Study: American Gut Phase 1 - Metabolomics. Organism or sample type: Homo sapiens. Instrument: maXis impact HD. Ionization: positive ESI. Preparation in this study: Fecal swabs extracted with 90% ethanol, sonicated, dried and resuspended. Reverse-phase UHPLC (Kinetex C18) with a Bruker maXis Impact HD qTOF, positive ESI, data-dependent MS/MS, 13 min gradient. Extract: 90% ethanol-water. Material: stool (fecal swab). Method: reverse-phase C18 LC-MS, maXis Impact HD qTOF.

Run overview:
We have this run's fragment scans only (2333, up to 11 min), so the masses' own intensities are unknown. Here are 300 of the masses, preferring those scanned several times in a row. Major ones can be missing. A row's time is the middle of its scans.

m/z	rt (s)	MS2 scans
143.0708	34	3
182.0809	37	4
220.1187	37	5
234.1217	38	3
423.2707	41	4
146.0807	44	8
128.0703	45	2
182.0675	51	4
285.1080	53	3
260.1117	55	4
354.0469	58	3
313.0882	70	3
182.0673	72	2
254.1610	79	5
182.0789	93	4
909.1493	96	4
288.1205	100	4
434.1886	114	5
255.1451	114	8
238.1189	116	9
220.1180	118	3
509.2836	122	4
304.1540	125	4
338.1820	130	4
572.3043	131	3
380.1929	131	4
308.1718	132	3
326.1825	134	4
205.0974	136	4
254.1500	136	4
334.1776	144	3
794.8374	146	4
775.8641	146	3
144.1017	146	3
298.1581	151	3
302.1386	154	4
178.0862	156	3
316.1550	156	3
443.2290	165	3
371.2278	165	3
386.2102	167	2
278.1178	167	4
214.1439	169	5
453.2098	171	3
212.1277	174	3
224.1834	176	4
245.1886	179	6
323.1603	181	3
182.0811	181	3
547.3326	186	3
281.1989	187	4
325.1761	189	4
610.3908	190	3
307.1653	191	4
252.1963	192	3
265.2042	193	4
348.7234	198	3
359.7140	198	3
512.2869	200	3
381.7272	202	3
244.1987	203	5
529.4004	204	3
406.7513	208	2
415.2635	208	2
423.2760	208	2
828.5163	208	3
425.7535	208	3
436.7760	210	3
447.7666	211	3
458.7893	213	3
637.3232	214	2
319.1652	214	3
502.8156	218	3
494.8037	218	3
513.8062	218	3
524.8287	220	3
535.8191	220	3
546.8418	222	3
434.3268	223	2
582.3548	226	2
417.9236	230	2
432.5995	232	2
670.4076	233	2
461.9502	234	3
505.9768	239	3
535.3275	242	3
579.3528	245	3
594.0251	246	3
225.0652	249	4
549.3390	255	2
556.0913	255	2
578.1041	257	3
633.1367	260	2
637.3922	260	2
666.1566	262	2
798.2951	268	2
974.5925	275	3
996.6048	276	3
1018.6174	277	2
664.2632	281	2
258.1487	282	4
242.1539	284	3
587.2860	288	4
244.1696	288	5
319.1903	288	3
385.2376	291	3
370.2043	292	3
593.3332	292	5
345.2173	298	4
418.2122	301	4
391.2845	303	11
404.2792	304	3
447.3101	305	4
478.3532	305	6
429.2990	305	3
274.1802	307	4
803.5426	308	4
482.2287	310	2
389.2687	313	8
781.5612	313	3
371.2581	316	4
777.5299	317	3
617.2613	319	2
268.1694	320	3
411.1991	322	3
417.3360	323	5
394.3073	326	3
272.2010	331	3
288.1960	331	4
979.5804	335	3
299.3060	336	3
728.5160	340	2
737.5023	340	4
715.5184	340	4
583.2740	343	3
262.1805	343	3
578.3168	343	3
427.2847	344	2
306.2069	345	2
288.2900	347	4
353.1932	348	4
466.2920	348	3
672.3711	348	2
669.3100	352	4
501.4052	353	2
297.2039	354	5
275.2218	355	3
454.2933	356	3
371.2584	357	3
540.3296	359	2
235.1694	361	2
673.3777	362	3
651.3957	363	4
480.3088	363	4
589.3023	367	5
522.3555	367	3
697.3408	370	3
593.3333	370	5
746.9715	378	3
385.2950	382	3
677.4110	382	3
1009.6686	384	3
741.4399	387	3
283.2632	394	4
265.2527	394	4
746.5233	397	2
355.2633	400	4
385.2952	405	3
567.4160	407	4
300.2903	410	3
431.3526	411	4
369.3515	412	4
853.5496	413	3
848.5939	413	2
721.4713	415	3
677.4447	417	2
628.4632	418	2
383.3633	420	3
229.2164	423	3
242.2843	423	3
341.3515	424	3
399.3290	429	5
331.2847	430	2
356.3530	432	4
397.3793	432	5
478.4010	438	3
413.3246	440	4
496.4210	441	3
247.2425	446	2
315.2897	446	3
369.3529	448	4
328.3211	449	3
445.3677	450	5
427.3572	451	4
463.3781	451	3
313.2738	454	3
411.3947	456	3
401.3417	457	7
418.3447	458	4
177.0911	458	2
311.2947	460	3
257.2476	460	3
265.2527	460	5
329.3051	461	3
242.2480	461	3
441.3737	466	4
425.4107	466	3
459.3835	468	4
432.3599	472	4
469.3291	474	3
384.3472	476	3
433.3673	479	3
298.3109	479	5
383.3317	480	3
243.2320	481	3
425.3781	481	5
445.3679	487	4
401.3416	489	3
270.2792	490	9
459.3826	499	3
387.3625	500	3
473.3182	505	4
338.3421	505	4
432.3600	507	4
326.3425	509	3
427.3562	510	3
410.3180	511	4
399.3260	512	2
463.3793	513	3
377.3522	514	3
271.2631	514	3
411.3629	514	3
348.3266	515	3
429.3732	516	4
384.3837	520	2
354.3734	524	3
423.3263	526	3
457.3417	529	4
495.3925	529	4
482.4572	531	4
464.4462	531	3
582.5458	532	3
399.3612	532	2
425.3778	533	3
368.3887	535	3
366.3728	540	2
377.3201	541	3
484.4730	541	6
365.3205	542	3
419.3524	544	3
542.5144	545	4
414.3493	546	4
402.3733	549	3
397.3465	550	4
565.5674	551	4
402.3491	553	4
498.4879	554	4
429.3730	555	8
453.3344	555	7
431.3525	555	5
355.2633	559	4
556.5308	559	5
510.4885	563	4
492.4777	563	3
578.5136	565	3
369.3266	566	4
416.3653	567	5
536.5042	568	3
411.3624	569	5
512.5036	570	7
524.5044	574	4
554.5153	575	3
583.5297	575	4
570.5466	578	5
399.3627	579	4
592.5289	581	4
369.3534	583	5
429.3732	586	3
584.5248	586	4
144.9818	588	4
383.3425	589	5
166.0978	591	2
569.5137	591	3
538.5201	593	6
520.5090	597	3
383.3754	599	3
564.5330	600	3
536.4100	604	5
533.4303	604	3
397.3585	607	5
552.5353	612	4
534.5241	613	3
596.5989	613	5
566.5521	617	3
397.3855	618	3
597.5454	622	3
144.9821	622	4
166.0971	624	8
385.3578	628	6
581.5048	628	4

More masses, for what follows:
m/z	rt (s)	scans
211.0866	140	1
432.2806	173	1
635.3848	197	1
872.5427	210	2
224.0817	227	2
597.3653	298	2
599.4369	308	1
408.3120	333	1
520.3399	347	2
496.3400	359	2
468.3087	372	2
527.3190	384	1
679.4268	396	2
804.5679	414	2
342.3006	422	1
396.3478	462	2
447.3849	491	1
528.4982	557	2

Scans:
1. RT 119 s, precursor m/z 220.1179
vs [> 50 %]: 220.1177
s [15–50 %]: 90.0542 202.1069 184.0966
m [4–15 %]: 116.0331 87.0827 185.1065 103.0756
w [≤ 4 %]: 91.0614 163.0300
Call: Likely pantothenic acid, CC(C)(CO)C(O)C(=O)NCCC(=O)O (C9H17NO5, [M+H]+). (p = 0.87). Class: Organooxygen compounds. This scan alone may not settle the call.
Chance of each structure for C9H17NO5 [M+H]+: pantothenic acid, CC(C)(CO)C(O)C(=O)NCCC(=O)O (0.87); not listed (0.13)
Peaks: 90.0542 C3H8NO2+; 103.0756 C5H11O2+ (*C(O)C(C)(C)CO); 116.0331 C4H6NO3+ (*C(=O)NCCC(=O)O); 184.0966 C9H14NO3+ (loss of 2 H2O); 202.1069 C9H16NO4+ (loss of H2O); 220.1177 C9H18NO5+ (precursor)

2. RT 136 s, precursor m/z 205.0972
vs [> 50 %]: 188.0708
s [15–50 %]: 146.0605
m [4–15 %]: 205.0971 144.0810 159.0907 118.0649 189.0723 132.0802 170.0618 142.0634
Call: Neutral formula C11H12N2O2 ([M+H]+); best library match Tryptophan, SMILES NC(Cc1c[nH]c2ccccc12)C(=O)O. Ambiguous: O=C(O)CNCc1c[nH]c2ccccc12 fits too.
Peaks: 118.0649 C8H8N+ (loss of C3H5NO2); 132.0802 C9H10N+ (loss of C2H3NO2); 144.0810 C10H10N+ (loss of CH3NO2); 146.0605 C9H8NO+ (loss of C2H5NO); 159.0907 C10H11N2+ (loss of CH2O2); 188.0708 C11H10NO2+ (loss of NH3); 205.0971 C11H13N2O2+ (precursor)

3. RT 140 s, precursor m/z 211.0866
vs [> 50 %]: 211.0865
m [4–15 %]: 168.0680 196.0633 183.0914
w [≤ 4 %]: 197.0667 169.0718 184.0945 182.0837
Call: Putatively Pyocyanin (C13H10N2O, [M+H]+): Cn1c2cccc(=O)c-2nc2ccccc21.
Peaks: 168.0680 C11H8N2+•; 183.0914 C12H11N2+ (loss of CO); 196.0633 C12H8N2O+•; 211.0865 C13H11N2O+ (precursor)

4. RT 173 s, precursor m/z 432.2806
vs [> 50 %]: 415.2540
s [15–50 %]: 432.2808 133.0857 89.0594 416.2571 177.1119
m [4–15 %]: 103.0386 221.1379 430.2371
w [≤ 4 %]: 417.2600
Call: Likely Nonaethylene glycol, OCCOCCOCCOCCOCCOCCOCCOCCOCCO (C18H38O10, [M+NH4]+). (p = 0.87).
Chance of each structure for C18H38O10 [M+NH4]+: Nonaethylene glycol, OCCOCCOCCOCCOCCOCCOCCOCCOCCO (0.87); not listed (0.13)
Peaks: 89.0594 C4H9O2+ (*CCOCCO); 103.0386 C4H7O3+; 221.1379 C10H21O5+ (*CCOCCOCCOCCOCCO); 415.2540 C18H39O10+ (loss of NH3); 432.2808 C18H42NO10+ (precursor)

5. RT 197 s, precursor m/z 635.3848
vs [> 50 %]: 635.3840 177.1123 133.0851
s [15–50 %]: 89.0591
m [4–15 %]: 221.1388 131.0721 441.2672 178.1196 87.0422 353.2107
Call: [M+H]+ of C28H58O15; best candidate, uncertain: HO-PEG14-OH, OCCOCCOCCOCCOCCOCCOCCOCCOCCOCCOCCOCCOCCOCCO. (p = 0.65). Class: Organooxygen compounds.
Chance of each structure for C28H58O15 [M+H]+: HO-PEG14-OH, OCCOCCOCCOCCOCCOCCOCCOCCOCCOCCOCCOCCOCCOCCO (0.65); not listed (0.35)
Peaks: 89.0591 C4H9O2+; 221.1388 C10H21O5+; 441.2672 C20H41O10+; 635.3840 C28H59O15+ (precursor)

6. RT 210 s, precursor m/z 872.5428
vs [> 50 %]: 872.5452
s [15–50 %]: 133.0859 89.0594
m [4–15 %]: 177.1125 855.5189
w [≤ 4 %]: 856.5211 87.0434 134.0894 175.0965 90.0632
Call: [M+NH4]+ of C38H78O20; best candidate, uncertain: OCCOCCOCCOCCOCCOCCOCCOCCOCCOCCOCCOCCOCCOCCOCCOCCOCCOCCOCCO. (p = 0.70). Class: Organooxygen compounds.
Chance of each structure for C38H78O20 [M+NH4]+: OCCOCCOCCOCCOCCOCCOCCOCCOCCOCCOCCOCCOCCOCCOCCOCCOCCOCCOCCO (0.70); not listed (0.30)
Peaks: 87.0434 C4H7O2+; 89.0594 C4H9O2+; 175.0965 C8H15O4+; 872.5452 C38H82NO20+ (precursor)

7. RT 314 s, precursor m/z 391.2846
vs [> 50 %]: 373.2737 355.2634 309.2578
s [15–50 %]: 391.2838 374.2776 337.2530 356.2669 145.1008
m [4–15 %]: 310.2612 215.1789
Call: 12-Ketolithocholic acid, C24H38O4, [M+H]+, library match (level 2). SMILES CC(CCC(=O)O)C1CCC2C3CCC4CC(O)CCC4(C)C3CC(=O)C12C.
Peaks: 145.1008 C11H13+; 215.1789 C16H23+; 309.2578 C23H33+; 337.2530 C24H33O+ (loss of 3 H2O); 355.2634 C24H35O2+ (loss of 2 H2O); 373.2737 C24H37O3+ (loss of H2O); 391.2838 C24H39O4+ (precursor)

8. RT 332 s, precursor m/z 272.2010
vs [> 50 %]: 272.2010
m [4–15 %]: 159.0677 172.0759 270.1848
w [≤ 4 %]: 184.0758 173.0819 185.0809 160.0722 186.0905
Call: [M+H]+ of C18H25NO; best candidate, uncertain: 2-Nonylquinolin-4(1h)-One, CCCCCCCCCc1cc(=O)c2ccccc2[nH]1. (p = 0.65).
Chance of each structure for C18H25NO [M+H]+: 2-Nonylquinolin-4(1h)-One, CCCCCCCCCc1cc(=O)c2ccccc2[nH]1 (0.65); 3-methyl-2-octyl-1H-quinolin-4-one, CCCCCCCCc1[nH]c2ccccc2c(=O)c1C (0.04); not listed (0.31)
Peaks: 159.0677 C10H9NO+•; 172.0759 C11H10NO+; 186.0905 C12H12NO+ (loss of C6H14); 272.2010 C18H26NO+ (precursor)

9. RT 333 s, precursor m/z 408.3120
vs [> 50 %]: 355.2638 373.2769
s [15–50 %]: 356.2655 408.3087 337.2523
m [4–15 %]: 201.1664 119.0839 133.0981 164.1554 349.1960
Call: [M+NH4]+ of C24H38O4; best candidate, uncertain: 3a,7k-chenodeoxy-cholic-acid, CC(CCC(=O)O)C1CCC2C3C(=O)CC4CC(O)CCC4(C)C3CCC12C.

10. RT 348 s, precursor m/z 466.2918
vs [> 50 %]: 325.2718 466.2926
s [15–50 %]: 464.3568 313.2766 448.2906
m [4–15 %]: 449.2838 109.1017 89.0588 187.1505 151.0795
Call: LPE 17:1, C22H44NO7P, [M+H]+; lysophosphatidylethanolamine by its class-specific fragments.
Peaks: 89.0588 C4H9O2+; 109.1017 C8H13+; 466.2926 C22H45NO7P+ (precursor)

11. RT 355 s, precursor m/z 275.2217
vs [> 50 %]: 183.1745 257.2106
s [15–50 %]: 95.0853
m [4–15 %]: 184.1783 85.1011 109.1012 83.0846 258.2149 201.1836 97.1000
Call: Lipid MG 12:0 (C15H30O4, [M+H]+); chains and positions are not fixed. (p = 0.92).
Peaks: 83.0846 C6H11+; 85.1011 C6H13+; 95.0853 C7H11+; 109.1012 C8H13+; 183.1745 C12H23O+ (loss of C3H8O3); 257.2106 C15H29O3+ (loss of H2O)

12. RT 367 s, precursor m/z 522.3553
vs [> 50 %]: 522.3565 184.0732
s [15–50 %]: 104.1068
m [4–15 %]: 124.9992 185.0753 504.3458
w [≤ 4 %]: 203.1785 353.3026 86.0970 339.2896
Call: [M+H]+ of LPC 18:1, C26H52NO7P (rule-based lipid annotation). Double-bond position and branching are not determined.
Peaks: 104.1068 C5H14NO+; 124.9992 C2H6O4P+; 184.0732 C5H15NO4P+; 504.3458 C26H51NO6P+ (loss of H2O); 522.3565 C26H53NO7P+ (precursor)

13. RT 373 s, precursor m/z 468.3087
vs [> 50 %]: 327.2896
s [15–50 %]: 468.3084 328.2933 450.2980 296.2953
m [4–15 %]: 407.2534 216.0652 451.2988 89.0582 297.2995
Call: Level 3: LPE 17:0 | C22H46NO7P | [M+H]+.
Peaks: 296.2953 C19H38NO+; 327.2896 C20H39O3+; 450.2980 C22H45NO6P+ (loss of H2O); 468.3084 C22H47NO7P+ (precursor)

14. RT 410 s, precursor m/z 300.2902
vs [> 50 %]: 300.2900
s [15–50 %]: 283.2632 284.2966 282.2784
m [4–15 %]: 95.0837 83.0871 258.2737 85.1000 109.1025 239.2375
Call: [M+H]+ of C18H37NO2; probably Palmitoylethanolamide, CCCCCCCCCCCCCCCC(=O)NCCO or a near isomer.

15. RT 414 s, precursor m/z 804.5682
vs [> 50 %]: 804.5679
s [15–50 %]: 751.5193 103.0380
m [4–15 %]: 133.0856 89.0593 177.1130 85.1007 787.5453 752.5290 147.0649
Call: [M+NH4]+ of C39H78O15; probably CCCCCCCCCCCCCOCCOCCOCCOCCOCCOCCOCCOCCOCCOCCOCCOCCOCC(=O)O or a near isomer. (p = 0.70).
Peaks: 85.1007 C6H13+; 89.0593 C4H9O2+; 103.0380 C4H7O3+; 147.0649 C6H11O4+; 751.5193 C39H75O13+ (loss of 2 H2O + NH3); 804.5679 C39H82NO15+ (precursor)

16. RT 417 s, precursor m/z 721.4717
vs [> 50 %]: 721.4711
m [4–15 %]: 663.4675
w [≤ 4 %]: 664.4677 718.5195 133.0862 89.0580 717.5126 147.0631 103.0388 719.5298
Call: [M+Na]+ of C35H70O13; probably CCCCCCCCCCCCCOCCOCCOCCOCCOCCOCCOCCOCCOCCOCCOCC(=O)O or a near isomer. (p = 0.71).
Peaks: 103.0388 C4H7O3+; 663.4675 C35H67O11+; 721.4711 C35H70NaO13+ (precursor)

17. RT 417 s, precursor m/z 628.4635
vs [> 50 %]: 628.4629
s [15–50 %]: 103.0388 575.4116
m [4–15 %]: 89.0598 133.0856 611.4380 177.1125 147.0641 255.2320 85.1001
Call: [M+NH4]+ of C31H62O11; probably CCCCCCCCCCCCCOCCOCCOCCOCCOCCOCCOCCOCCOCC(=O)O or a near isomer. Another ion of the same compound would help confirm this. (p = 0.71).
Peaks: 85.1001 C6H13+; 89.0598 C4H9O2+; 103.0388 C4H7O3+; 147.0641 C6H11O4+; 255.2320 C16H31O2+; 611.4380 C31H63O11+ (loss of NH3); 628.4629 C31H66NO11+ (precursor)

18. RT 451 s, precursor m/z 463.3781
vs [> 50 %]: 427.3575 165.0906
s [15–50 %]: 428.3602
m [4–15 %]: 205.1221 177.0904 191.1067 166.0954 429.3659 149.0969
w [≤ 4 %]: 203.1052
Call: [M+H]+ of C29H50O4; a weak lead is Cc1c(C)c2c(c(C)c1O)CCC(C)(CCCC(C)CCCC(C)(O)CCCC(C)(C)O)O2 or something close to it. (p = 0.51). Class: Prenol lipids.
Chance of each structure for C29H50O4 [M+H]+: Cc1c(C)c2c(c(C)c1O)CCC(C)(CCCC(C)CCCC(C)(O)CCCC(C)(C)O)O2 (0.37); CC1=C(C)C(=O)C(CCC(C)(O)CCCC(C)CCCC(C)CCCC(C)(C)O)=C(C)C1=O (0.10); Cc1c(C)c2c(c(C)c1O)CCC(C)(CCCC(C)CC(O)CC(C)CCCC(C)(C)O)O2 (0.09); Cc1c(C)c2c(c(C)c1O)CC(O)C(C)(CCCC(C)CCCC(C)CCCC(C)CO)O2 (in silico) (0.04); not listed (0.40)
Peaks: 165.0906 C10H13O2+; 177.0904 C11H13O2+; 191.1067 C12H15O2+; 205.1221 C13H17O2+; 427.3575 C29H47O2+ (loss of 2 H2O)

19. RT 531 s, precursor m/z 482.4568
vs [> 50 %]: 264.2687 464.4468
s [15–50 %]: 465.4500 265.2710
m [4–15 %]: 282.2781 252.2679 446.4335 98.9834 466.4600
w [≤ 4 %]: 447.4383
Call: Level 3: Cer 18:1;O2/12:0 | C30H59NO3 | [M+H]+.
Peaks: 252.2679 C17H34N+; 264.2687 C18H34N+; 282.2781 C18H36NO+; 446.4335 C30H56NO+ (loss of 2 H2O); 464.4468 C30H58NO2+ (loss of H2O)

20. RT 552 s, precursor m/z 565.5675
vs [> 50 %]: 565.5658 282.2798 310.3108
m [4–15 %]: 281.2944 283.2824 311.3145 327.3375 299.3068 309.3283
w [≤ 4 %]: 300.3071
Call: [M+H]+ of C36H72N2O2; probably N-[2-(hexadecanoylamino)ethyl]octadecanamide, CCCCCCCCCCCCCCCCCC(=O)NCCNC(=O)CCCCCCCCCCCCCCC or a near isomer. (p = 0.73). Class: Fatty Acyls.
Peaks: 281.2944 C18H37N2+; 282.2798 C18H36NO+; 310.3108 C20H40NO+; 327.3375 C20H43N2O+; 565.5658 C36H73N2O2+ (precursor)

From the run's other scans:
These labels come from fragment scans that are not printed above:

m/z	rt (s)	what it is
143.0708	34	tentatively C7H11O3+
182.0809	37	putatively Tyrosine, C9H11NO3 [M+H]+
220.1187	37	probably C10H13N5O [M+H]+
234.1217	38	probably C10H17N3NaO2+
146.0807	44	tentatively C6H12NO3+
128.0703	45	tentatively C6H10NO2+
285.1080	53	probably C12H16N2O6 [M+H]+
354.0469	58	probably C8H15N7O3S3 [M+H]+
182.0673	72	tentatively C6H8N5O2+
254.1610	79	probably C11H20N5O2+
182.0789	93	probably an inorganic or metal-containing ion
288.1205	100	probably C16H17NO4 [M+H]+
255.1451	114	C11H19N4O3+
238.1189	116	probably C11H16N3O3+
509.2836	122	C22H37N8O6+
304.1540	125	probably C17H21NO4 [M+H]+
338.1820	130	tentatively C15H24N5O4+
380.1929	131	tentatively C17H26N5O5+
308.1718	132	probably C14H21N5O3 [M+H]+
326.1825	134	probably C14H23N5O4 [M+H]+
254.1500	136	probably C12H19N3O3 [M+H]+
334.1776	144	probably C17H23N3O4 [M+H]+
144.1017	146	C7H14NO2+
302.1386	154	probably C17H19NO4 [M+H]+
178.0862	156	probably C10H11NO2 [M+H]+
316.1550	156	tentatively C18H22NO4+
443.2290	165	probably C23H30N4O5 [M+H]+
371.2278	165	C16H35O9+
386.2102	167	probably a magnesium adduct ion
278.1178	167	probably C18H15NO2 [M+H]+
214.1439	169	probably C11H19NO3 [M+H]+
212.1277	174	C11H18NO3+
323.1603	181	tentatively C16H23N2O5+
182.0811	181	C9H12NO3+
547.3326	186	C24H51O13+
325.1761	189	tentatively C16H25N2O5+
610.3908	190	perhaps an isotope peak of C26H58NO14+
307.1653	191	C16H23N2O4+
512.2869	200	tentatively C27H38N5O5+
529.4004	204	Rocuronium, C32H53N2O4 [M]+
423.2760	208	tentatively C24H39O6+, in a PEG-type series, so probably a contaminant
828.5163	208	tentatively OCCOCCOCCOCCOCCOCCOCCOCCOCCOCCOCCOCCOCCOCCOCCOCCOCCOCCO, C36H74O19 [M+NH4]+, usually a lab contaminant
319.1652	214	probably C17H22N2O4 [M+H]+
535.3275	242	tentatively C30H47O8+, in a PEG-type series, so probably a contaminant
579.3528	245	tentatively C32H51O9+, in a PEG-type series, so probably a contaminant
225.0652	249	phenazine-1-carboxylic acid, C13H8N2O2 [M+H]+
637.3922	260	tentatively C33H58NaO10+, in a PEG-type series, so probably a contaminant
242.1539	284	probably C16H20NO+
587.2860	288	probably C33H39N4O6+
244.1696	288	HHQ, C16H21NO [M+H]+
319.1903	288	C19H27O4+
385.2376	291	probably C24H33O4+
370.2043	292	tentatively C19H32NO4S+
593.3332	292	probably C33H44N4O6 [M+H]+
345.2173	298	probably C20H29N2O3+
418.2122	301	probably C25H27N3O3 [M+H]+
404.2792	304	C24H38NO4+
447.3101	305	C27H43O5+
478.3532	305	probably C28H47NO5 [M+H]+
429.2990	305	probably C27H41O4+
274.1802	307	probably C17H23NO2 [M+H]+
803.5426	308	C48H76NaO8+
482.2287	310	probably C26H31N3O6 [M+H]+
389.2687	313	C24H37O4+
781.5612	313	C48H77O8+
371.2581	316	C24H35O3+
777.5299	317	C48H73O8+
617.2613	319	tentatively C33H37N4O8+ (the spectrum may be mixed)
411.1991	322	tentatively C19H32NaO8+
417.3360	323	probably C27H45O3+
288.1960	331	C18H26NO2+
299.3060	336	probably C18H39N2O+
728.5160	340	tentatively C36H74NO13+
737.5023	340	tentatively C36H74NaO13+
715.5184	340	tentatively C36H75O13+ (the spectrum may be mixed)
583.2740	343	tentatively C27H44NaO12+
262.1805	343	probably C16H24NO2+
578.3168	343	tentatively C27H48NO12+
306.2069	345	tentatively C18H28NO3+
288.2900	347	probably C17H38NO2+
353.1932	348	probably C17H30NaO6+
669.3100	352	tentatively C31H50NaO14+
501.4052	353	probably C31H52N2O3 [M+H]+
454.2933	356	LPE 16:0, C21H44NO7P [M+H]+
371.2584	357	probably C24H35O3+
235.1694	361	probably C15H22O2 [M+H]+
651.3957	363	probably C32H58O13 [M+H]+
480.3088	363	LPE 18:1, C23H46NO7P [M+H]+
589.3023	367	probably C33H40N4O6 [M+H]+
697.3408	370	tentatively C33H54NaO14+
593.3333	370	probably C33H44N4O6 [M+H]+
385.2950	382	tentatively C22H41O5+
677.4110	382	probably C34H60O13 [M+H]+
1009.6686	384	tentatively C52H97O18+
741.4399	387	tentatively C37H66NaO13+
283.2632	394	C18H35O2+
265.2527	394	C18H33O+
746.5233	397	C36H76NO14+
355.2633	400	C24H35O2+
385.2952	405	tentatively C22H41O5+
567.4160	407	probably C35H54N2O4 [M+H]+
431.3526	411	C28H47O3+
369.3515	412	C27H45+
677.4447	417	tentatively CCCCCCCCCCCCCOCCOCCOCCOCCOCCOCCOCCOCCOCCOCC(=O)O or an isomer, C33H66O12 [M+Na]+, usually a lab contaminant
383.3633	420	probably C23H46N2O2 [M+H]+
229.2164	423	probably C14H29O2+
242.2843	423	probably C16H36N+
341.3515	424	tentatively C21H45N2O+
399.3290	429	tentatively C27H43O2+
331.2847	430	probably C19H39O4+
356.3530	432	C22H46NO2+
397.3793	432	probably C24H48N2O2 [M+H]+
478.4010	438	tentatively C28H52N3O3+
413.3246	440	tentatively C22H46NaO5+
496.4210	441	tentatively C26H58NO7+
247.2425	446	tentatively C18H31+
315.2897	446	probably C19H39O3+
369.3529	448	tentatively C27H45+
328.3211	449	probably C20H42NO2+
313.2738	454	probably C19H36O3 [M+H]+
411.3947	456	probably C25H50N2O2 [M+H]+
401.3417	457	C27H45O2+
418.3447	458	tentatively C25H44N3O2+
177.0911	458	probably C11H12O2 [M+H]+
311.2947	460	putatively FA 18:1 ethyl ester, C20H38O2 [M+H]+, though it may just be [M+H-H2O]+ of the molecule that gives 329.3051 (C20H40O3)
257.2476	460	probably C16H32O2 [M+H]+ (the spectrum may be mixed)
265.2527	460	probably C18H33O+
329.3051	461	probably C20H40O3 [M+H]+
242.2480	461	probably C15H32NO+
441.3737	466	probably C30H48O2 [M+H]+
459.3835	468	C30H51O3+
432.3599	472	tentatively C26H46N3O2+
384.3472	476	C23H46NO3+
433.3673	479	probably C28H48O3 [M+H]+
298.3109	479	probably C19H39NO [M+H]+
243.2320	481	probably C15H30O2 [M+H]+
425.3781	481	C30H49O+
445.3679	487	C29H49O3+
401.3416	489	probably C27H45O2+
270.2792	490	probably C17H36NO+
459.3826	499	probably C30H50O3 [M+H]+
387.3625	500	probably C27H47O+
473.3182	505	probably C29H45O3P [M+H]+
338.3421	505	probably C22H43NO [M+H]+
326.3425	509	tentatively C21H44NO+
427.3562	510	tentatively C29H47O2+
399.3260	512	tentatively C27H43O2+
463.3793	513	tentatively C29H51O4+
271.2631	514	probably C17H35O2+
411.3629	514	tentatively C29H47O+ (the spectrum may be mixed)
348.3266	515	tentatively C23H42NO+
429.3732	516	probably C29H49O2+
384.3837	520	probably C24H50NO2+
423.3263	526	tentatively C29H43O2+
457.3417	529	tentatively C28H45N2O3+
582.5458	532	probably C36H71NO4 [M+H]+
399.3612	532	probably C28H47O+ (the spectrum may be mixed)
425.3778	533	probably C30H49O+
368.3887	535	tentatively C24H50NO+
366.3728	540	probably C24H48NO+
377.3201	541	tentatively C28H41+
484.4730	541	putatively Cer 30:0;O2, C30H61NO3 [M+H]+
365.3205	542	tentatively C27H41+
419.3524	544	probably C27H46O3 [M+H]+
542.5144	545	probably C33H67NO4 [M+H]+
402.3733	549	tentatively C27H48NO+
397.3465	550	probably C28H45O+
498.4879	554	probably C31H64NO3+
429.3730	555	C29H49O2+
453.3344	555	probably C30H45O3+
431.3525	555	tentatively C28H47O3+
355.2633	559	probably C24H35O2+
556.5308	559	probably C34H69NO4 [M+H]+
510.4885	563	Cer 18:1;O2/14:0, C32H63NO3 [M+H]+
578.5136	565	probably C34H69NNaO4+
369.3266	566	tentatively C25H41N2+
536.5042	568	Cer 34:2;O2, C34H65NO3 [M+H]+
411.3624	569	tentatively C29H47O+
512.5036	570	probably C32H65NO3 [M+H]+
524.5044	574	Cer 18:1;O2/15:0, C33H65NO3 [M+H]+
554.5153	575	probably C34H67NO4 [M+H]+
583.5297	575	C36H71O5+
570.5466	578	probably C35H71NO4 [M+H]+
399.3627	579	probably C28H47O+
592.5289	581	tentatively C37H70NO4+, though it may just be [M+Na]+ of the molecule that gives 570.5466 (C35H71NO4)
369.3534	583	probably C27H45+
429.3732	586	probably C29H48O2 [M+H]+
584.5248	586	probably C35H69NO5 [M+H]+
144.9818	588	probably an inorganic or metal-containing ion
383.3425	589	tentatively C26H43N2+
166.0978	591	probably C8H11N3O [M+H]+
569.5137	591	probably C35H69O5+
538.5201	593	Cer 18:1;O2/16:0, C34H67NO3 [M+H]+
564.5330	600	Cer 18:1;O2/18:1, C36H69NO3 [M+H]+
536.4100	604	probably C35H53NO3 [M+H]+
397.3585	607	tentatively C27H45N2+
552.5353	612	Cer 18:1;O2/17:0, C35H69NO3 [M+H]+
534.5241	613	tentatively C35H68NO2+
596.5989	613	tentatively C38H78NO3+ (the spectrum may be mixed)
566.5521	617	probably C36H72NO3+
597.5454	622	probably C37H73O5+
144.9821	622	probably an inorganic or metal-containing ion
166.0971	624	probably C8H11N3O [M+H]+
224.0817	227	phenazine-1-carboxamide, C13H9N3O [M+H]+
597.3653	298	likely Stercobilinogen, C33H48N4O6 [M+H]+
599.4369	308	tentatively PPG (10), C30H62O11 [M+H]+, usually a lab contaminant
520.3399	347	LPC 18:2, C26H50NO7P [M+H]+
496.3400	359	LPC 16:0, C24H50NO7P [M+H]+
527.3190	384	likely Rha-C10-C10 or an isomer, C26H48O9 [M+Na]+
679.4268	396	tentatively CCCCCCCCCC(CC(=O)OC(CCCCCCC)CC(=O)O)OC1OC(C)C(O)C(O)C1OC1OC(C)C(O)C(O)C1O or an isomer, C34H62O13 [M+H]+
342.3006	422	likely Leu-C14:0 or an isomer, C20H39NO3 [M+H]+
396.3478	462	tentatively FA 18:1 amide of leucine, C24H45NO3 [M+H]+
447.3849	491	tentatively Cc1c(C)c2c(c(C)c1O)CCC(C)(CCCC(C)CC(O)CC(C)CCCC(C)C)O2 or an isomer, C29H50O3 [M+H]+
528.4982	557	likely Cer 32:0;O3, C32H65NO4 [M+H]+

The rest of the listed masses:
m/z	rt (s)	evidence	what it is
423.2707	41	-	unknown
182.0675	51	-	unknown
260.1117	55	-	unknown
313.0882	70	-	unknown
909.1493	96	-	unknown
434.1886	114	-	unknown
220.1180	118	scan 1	likely pantothenic acid, C9H17NO5 [M+H]+
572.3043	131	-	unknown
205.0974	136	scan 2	putatively Tryptophan or an isomer, C11H12N2O2 [M+H]+
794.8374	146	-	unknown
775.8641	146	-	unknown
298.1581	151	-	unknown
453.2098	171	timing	probably [M+K]+ of the molecule that gives 432.2806 (likely Nonaethylene glycol), usually a lab contaminant
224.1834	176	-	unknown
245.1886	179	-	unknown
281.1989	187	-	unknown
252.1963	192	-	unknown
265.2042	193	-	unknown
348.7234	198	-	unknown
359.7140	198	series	probably an ethoxylated polymer, one of a series with steps of C2H4O
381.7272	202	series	probably an ethoxylated polymer, one of a series with steps of C2H4O
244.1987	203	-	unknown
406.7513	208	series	probably an ethoxylated polymer, one of a series with steps of C2H4O
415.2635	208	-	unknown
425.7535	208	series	probably an ethoxylated polymer, one of a series with steps of C2H4O
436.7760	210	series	probably an ethoxylated polymer, one of a series with steps of C2H4O
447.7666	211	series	probably an ethoxylated polymer, one of a series with steps of C2H4O
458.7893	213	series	probably an ethoxylated polymer, one of a series with steps of C2H4O
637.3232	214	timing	probably [2M+H]+ of the molecule that gives 319.1652 (C17H22N2O4)
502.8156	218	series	probably an ethoxylated polymer, one of a series with steps of C2H4O
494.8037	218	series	probably an ethoxylated polymer, one of a series with steps of C2H4O
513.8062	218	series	probably an ethoxylated polymer, one of a series with steps of C2H4O
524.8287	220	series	probably an ethoxylated polymer, one of a series with steps of C2H4O
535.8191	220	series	probably an ethoxylated polymer, one of a series with steps of C2H4O
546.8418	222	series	probably an ethoxylated polymer, one of a series with steps of C2H4O
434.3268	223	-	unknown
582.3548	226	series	probably an ethoxylated polymer, one of a series with steps of C2H4O
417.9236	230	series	probably an ethoxylated polymer, one of a series with steps of C2H4O
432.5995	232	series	probably an ethoxylated polymer, one of a series with steps of C2H4O
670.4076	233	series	probably an ethoxylated polymer, one of a series with steps of C2H4O
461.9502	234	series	probably an ethoxylated polymer, one of a series with steps of C2H4O
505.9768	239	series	probably an ethoxylated polymer, one of a series with steps of C2H4O
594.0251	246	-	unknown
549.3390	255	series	probably an ethoxylated polymer, one of a series with steps of C2H4O
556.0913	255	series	probably an ethoxylated polymer, one of a series with steps of C2H4O
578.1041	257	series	probably an ethoxylated polymer, one of a series with steps of C2H4O
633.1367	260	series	probably an ethoxylated polymer, one of a series with steps of C2H4O
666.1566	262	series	probably an ethoxylated polymer, one of a series with steps of C2H4O
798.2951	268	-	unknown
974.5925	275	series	probably an ethoxylated polymer, one of a series with steps of C2H4O
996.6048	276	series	probably an ethoxylated polymer, one of a series with steps of C2H4O
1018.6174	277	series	probably an ethoxylated polymer, one of a series with steps of C2H4O
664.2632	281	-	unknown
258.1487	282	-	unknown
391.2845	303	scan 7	putatively 12-Ketolithocholic acid, C24H38O4 [M+H]+
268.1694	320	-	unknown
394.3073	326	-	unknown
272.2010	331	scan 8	tentatively 2-Nonylquinolin-4(1h)-One, C18H25NO [M+H]+
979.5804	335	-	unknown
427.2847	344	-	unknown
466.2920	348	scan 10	LPE 17:1, C22H44NO7P [M+H]+
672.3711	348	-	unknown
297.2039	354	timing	probably [M+Na]+ of the molecule that gives 275.2218 (MG 12:0)
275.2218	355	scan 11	MG 12:0, C15H30O4 [M+H]+
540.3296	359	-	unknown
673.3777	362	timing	probably [M+Na]+ of the molecule that gives 651.3957 (C32H58O13)
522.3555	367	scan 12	LPC 18:1, C26H52NO7P [M+H]+
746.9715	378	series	probably an ethoxylated polymer, one of a series with steps of C2H4O
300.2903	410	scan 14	likely Palmitoylethanolamide or an isomer, C18H37NO2 [M+H]+
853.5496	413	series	probably an ethoxylated polymer, one of a series with steps of C2H4O
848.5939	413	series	probably an ethoxylated polymer, one of a series with steps of C2H4O
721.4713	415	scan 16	likely CCCCCCCCCCCCCOCCOCCOCCOCCOCCOCCOCCOCCOCCOCCOCC(=O)O or an isomer, C35H70O13 [M+Na]+, usually a lab contaminant
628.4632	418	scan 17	likely CCCCCCCCCCCCCOCCOCCOCCOCCOCCOCCOCCOCCOCC(=O)O or an isomer, C31H62O11 [M+NH4]+, usually a lab contaminant
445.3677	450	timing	probably [M+H-H2O]+ of the molecule that gives 463.3781 (C29H50O4)
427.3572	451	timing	probably [M+H-2H2O]+ of the molecule that gives 463.3781 (C29H50O4)
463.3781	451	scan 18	tentatively Cc1c(C)c2c(c(C)c1O)CCC(C)(CCCC(C)CCCC(C)(O)CCCC(C)(C)O)O2 or an isomer, C29H50O4 [M+H]+
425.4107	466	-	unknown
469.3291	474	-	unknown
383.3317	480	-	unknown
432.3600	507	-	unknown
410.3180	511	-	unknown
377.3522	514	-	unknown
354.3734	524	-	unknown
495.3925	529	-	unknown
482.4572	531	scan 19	Cer 18:1;O2/12:0, C30H59NO3 [M+H]+
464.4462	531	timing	probably [M+H-H2O]+ of the molecule that gives 482.4572 (Cer 18:1;O2/12:0)
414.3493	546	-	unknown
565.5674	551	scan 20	likely N-[2-(hexadecanoylamino)ethyl]octadecanamide or an isomer, C36H72N2O2 [M+H]+, usually a lab contaminant
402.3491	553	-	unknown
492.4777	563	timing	probably [M+H-H2O]+ of the molecule that gives 510.4885 (Cer 18:1;O2/14:0)
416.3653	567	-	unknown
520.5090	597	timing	probably [M+H-H2O]+ of the molecule that gives 538.5201 (Cer 18:1;O2/16:0)
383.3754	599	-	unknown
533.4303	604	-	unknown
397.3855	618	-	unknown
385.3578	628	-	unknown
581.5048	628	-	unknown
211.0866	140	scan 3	putatively Pyocyanin, C13H10N2O [M+H]+
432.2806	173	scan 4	likely Nonaethylene glycol, C18H38O10 [M+NH4]+, usually a lab contaminant
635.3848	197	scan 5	tentatively HO-PEG14-OH, C28H58O15 [M+H]+, usually a lab contaminant
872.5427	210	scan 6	tentatively OCCOCCOCCOCCOCCOCCOCCOCCOCCOCCOCCOCCOCCOCCOCCOCCOCCOCCOCCO, C38H78O20 [M+NH4]+, usually a lab contaminant
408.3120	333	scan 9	tentatively 3a,7k-chenodeoxy-cholic-acid, C24H38O4 [M+NH4]+
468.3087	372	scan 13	LPE 17:0, C22H46NO7P [M+H]+
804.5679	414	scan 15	likely CCCCCCCCCCCCCOCCOCCOCCOCCOCCOCCOCCOCCOCCOCCOCCOCCOCC(=O)O or an isomer, C39H78O15 [M+NH4]+, usually a lab contaminant

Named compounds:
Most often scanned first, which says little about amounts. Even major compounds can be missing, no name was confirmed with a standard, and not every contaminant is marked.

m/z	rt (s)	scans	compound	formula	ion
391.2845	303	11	putatively 12-Ketolithocholic acid	C24H38O4	[M+H]+
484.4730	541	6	putatively Cer 30:0;O2	C30H61NO3	[M+H]+
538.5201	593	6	Cer 18:1;O2/16:0	C34H67NO3	[M+H]+
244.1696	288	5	HHQ	C16H21NO	[M+H]+
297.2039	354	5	MG 12:0	C15H30O4	probably [M+Na]+
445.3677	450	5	tentatively Cc1c(C)c2c(c(C)c1O)CCC(C)(CCCC(C)CCCC(C)(O)CCCC(C)(C)O)O2 or an isomer	C29H50O4	probably [M+H-H2O]+
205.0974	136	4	putatively Tryptophan or an isomer	C11H12N2O2	[M+H]+
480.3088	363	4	LPE 18:1	C23H46NO7P	[M+H]+
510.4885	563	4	Cer 18:1;O2/14:0	C32H63NO3	[M+H]+
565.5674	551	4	likely N-[2-(hexadecanoylamino)ethyl]octadecanamide or an isomer, usually a lab contaminant	C36H72N2O2	[M+H]+
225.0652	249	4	phenazine-1-carboxylic acid	C13H8N2O2	[M+H]+
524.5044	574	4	Cer 18:1;O2/15:0	C33H65NO3	[M+H]+
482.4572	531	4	Cer 18:1;O2/12:0	C30H59NO3	[M+H]+
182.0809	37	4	putatively Tyrosine	C9H11NO3	[M+H]+
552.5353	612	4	Cer 18:1;O2/17:0	C35H69NO3	[M+H]+
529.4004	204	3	Rocuronium	C32H53N2O4	[M]+
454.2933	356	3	LPE 16:0	C21H44NO7P	[M+H]+
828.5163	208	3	tentatively OCCOCCOCCOCCOCCOCCOCCOCCOCCOCCOCCOCCOCCOCCOCCOCCOCCOCCO, usually a lab contaminant	C36H74O19	[M+NH4]+
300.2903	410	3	likely Palmitoylethanolamide or an isomer	C18H37NO2	[M+H]+
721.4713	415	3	likely CCCCCCCCCCCCCOCCOCCOCCOCCOCCOCCOCCOCCOCCOCCOCC(=O)O or an isomer, usually a lab contaminant	C35H70O13	[M+Na]+
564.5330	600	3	Cer 18:1;O2/18:1	C36H69NO3	[M+H]+
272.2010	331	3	tentatively 2-Nonylquinolin-4(1h)-One	C18H25NO	[M+H]+
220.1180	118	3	likely pantothenic acid	C9H17NO5	[M+H]+
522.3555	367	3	LPC 18:1	C26H52NO7P	[M+H]+
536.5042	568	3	Cer 34:2;O2	C34H65NO3	[M+H]+
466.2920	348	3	LPE 17:1	C22H44NO7P	[M+H]+
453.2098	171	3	likely Nonaethylene glycol, usually a lab contaminant	C18H38O10	probably [M+K]+
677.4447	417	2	tentatively CCCCCCCCCCCCCOCCOCCOCCOCCOCCOCCOCCOCCOCCOCC(=O)O or an isomer, usually a lab contaminant	C33H66O12	[M+Na]+
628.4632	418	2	likely CCCCCCCCCCCCCOCCOCCOCCOCCOCCOCCOCCOCCOCC(=O)O or an isomer, usually a lab contaminant	C31H62O11	[M+NH4]+
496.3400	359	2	LPC 16:0	C24H50NO7P	[M+H]+
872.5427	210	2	tentatively OCCOCCOCCOCCOCCOCCOCCOCCOCCOCCOCCOCCOCCOCCOCCOCCOCCOCCOCCO, usually a lab contaminant	C38H78O20	[M+NH4]+
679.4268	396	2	tentatively CCCCCCCCCC(CC(=O)OC(CCCCCCC)CC(=O)O)OC1OC(C)C(O)C(O)C1OC1OC(C)C(O)C(O)C1O or an isomer	C34H62O13	[M+H]+
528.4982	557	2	likely Cer 32:0;O3	C32H65NO4	[M+H]+
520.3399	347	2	LPC 18:2	C26H50NO7P	[M+H]+
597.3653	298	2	likely Stercobilinogen	C33H48N4O6	[M+H]+
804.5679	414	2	likely CCCCCCCCCCCCCOCCOCCOCCOCCOCCOCCOCCOCCOCCOCCOCCOCCOCC(=O)O or an isomer, usually a lab contaminant	C39H78O15	[M+NH4]+
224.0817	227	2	phenazine-1-carboxamide	C13H9N3O	[M+H]+
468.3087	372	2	LPE 17:0	C22H46NO7P	[M+H]+
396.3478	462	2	tentatively FA 18:1 amide of leucine	C24H45NO3	[M+H]+
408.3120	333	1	tentatively 3a,7k-chenodeoxy-cholic-acid	C24H38O4	[M+NH4]+
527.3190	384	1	likely Rha-C10-C10 or an isomer	C26H48O9	[M+Na]+
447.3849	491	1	tentatively Cc1c(C)c2c(c(C)c1O)CCC(C)(CCCC(C)CC(O)CC(C)CCCC(C)C)O2 or an isomer	C29H50O3	[M+H]+
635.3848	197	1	tentatively HO-PEG14-OH, usually a lab contaminant	C28H58O15	[M+H]+
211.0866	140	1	putatively Pyocyanin	C13H10N2O	[M+H]+
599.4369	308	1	tentatively PPG (10), usually a lab contaminant	C30H62O11	[M+H]+
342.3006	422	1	likely Leu-C14:0 or an isomer	C20H39NO3	[M+H]+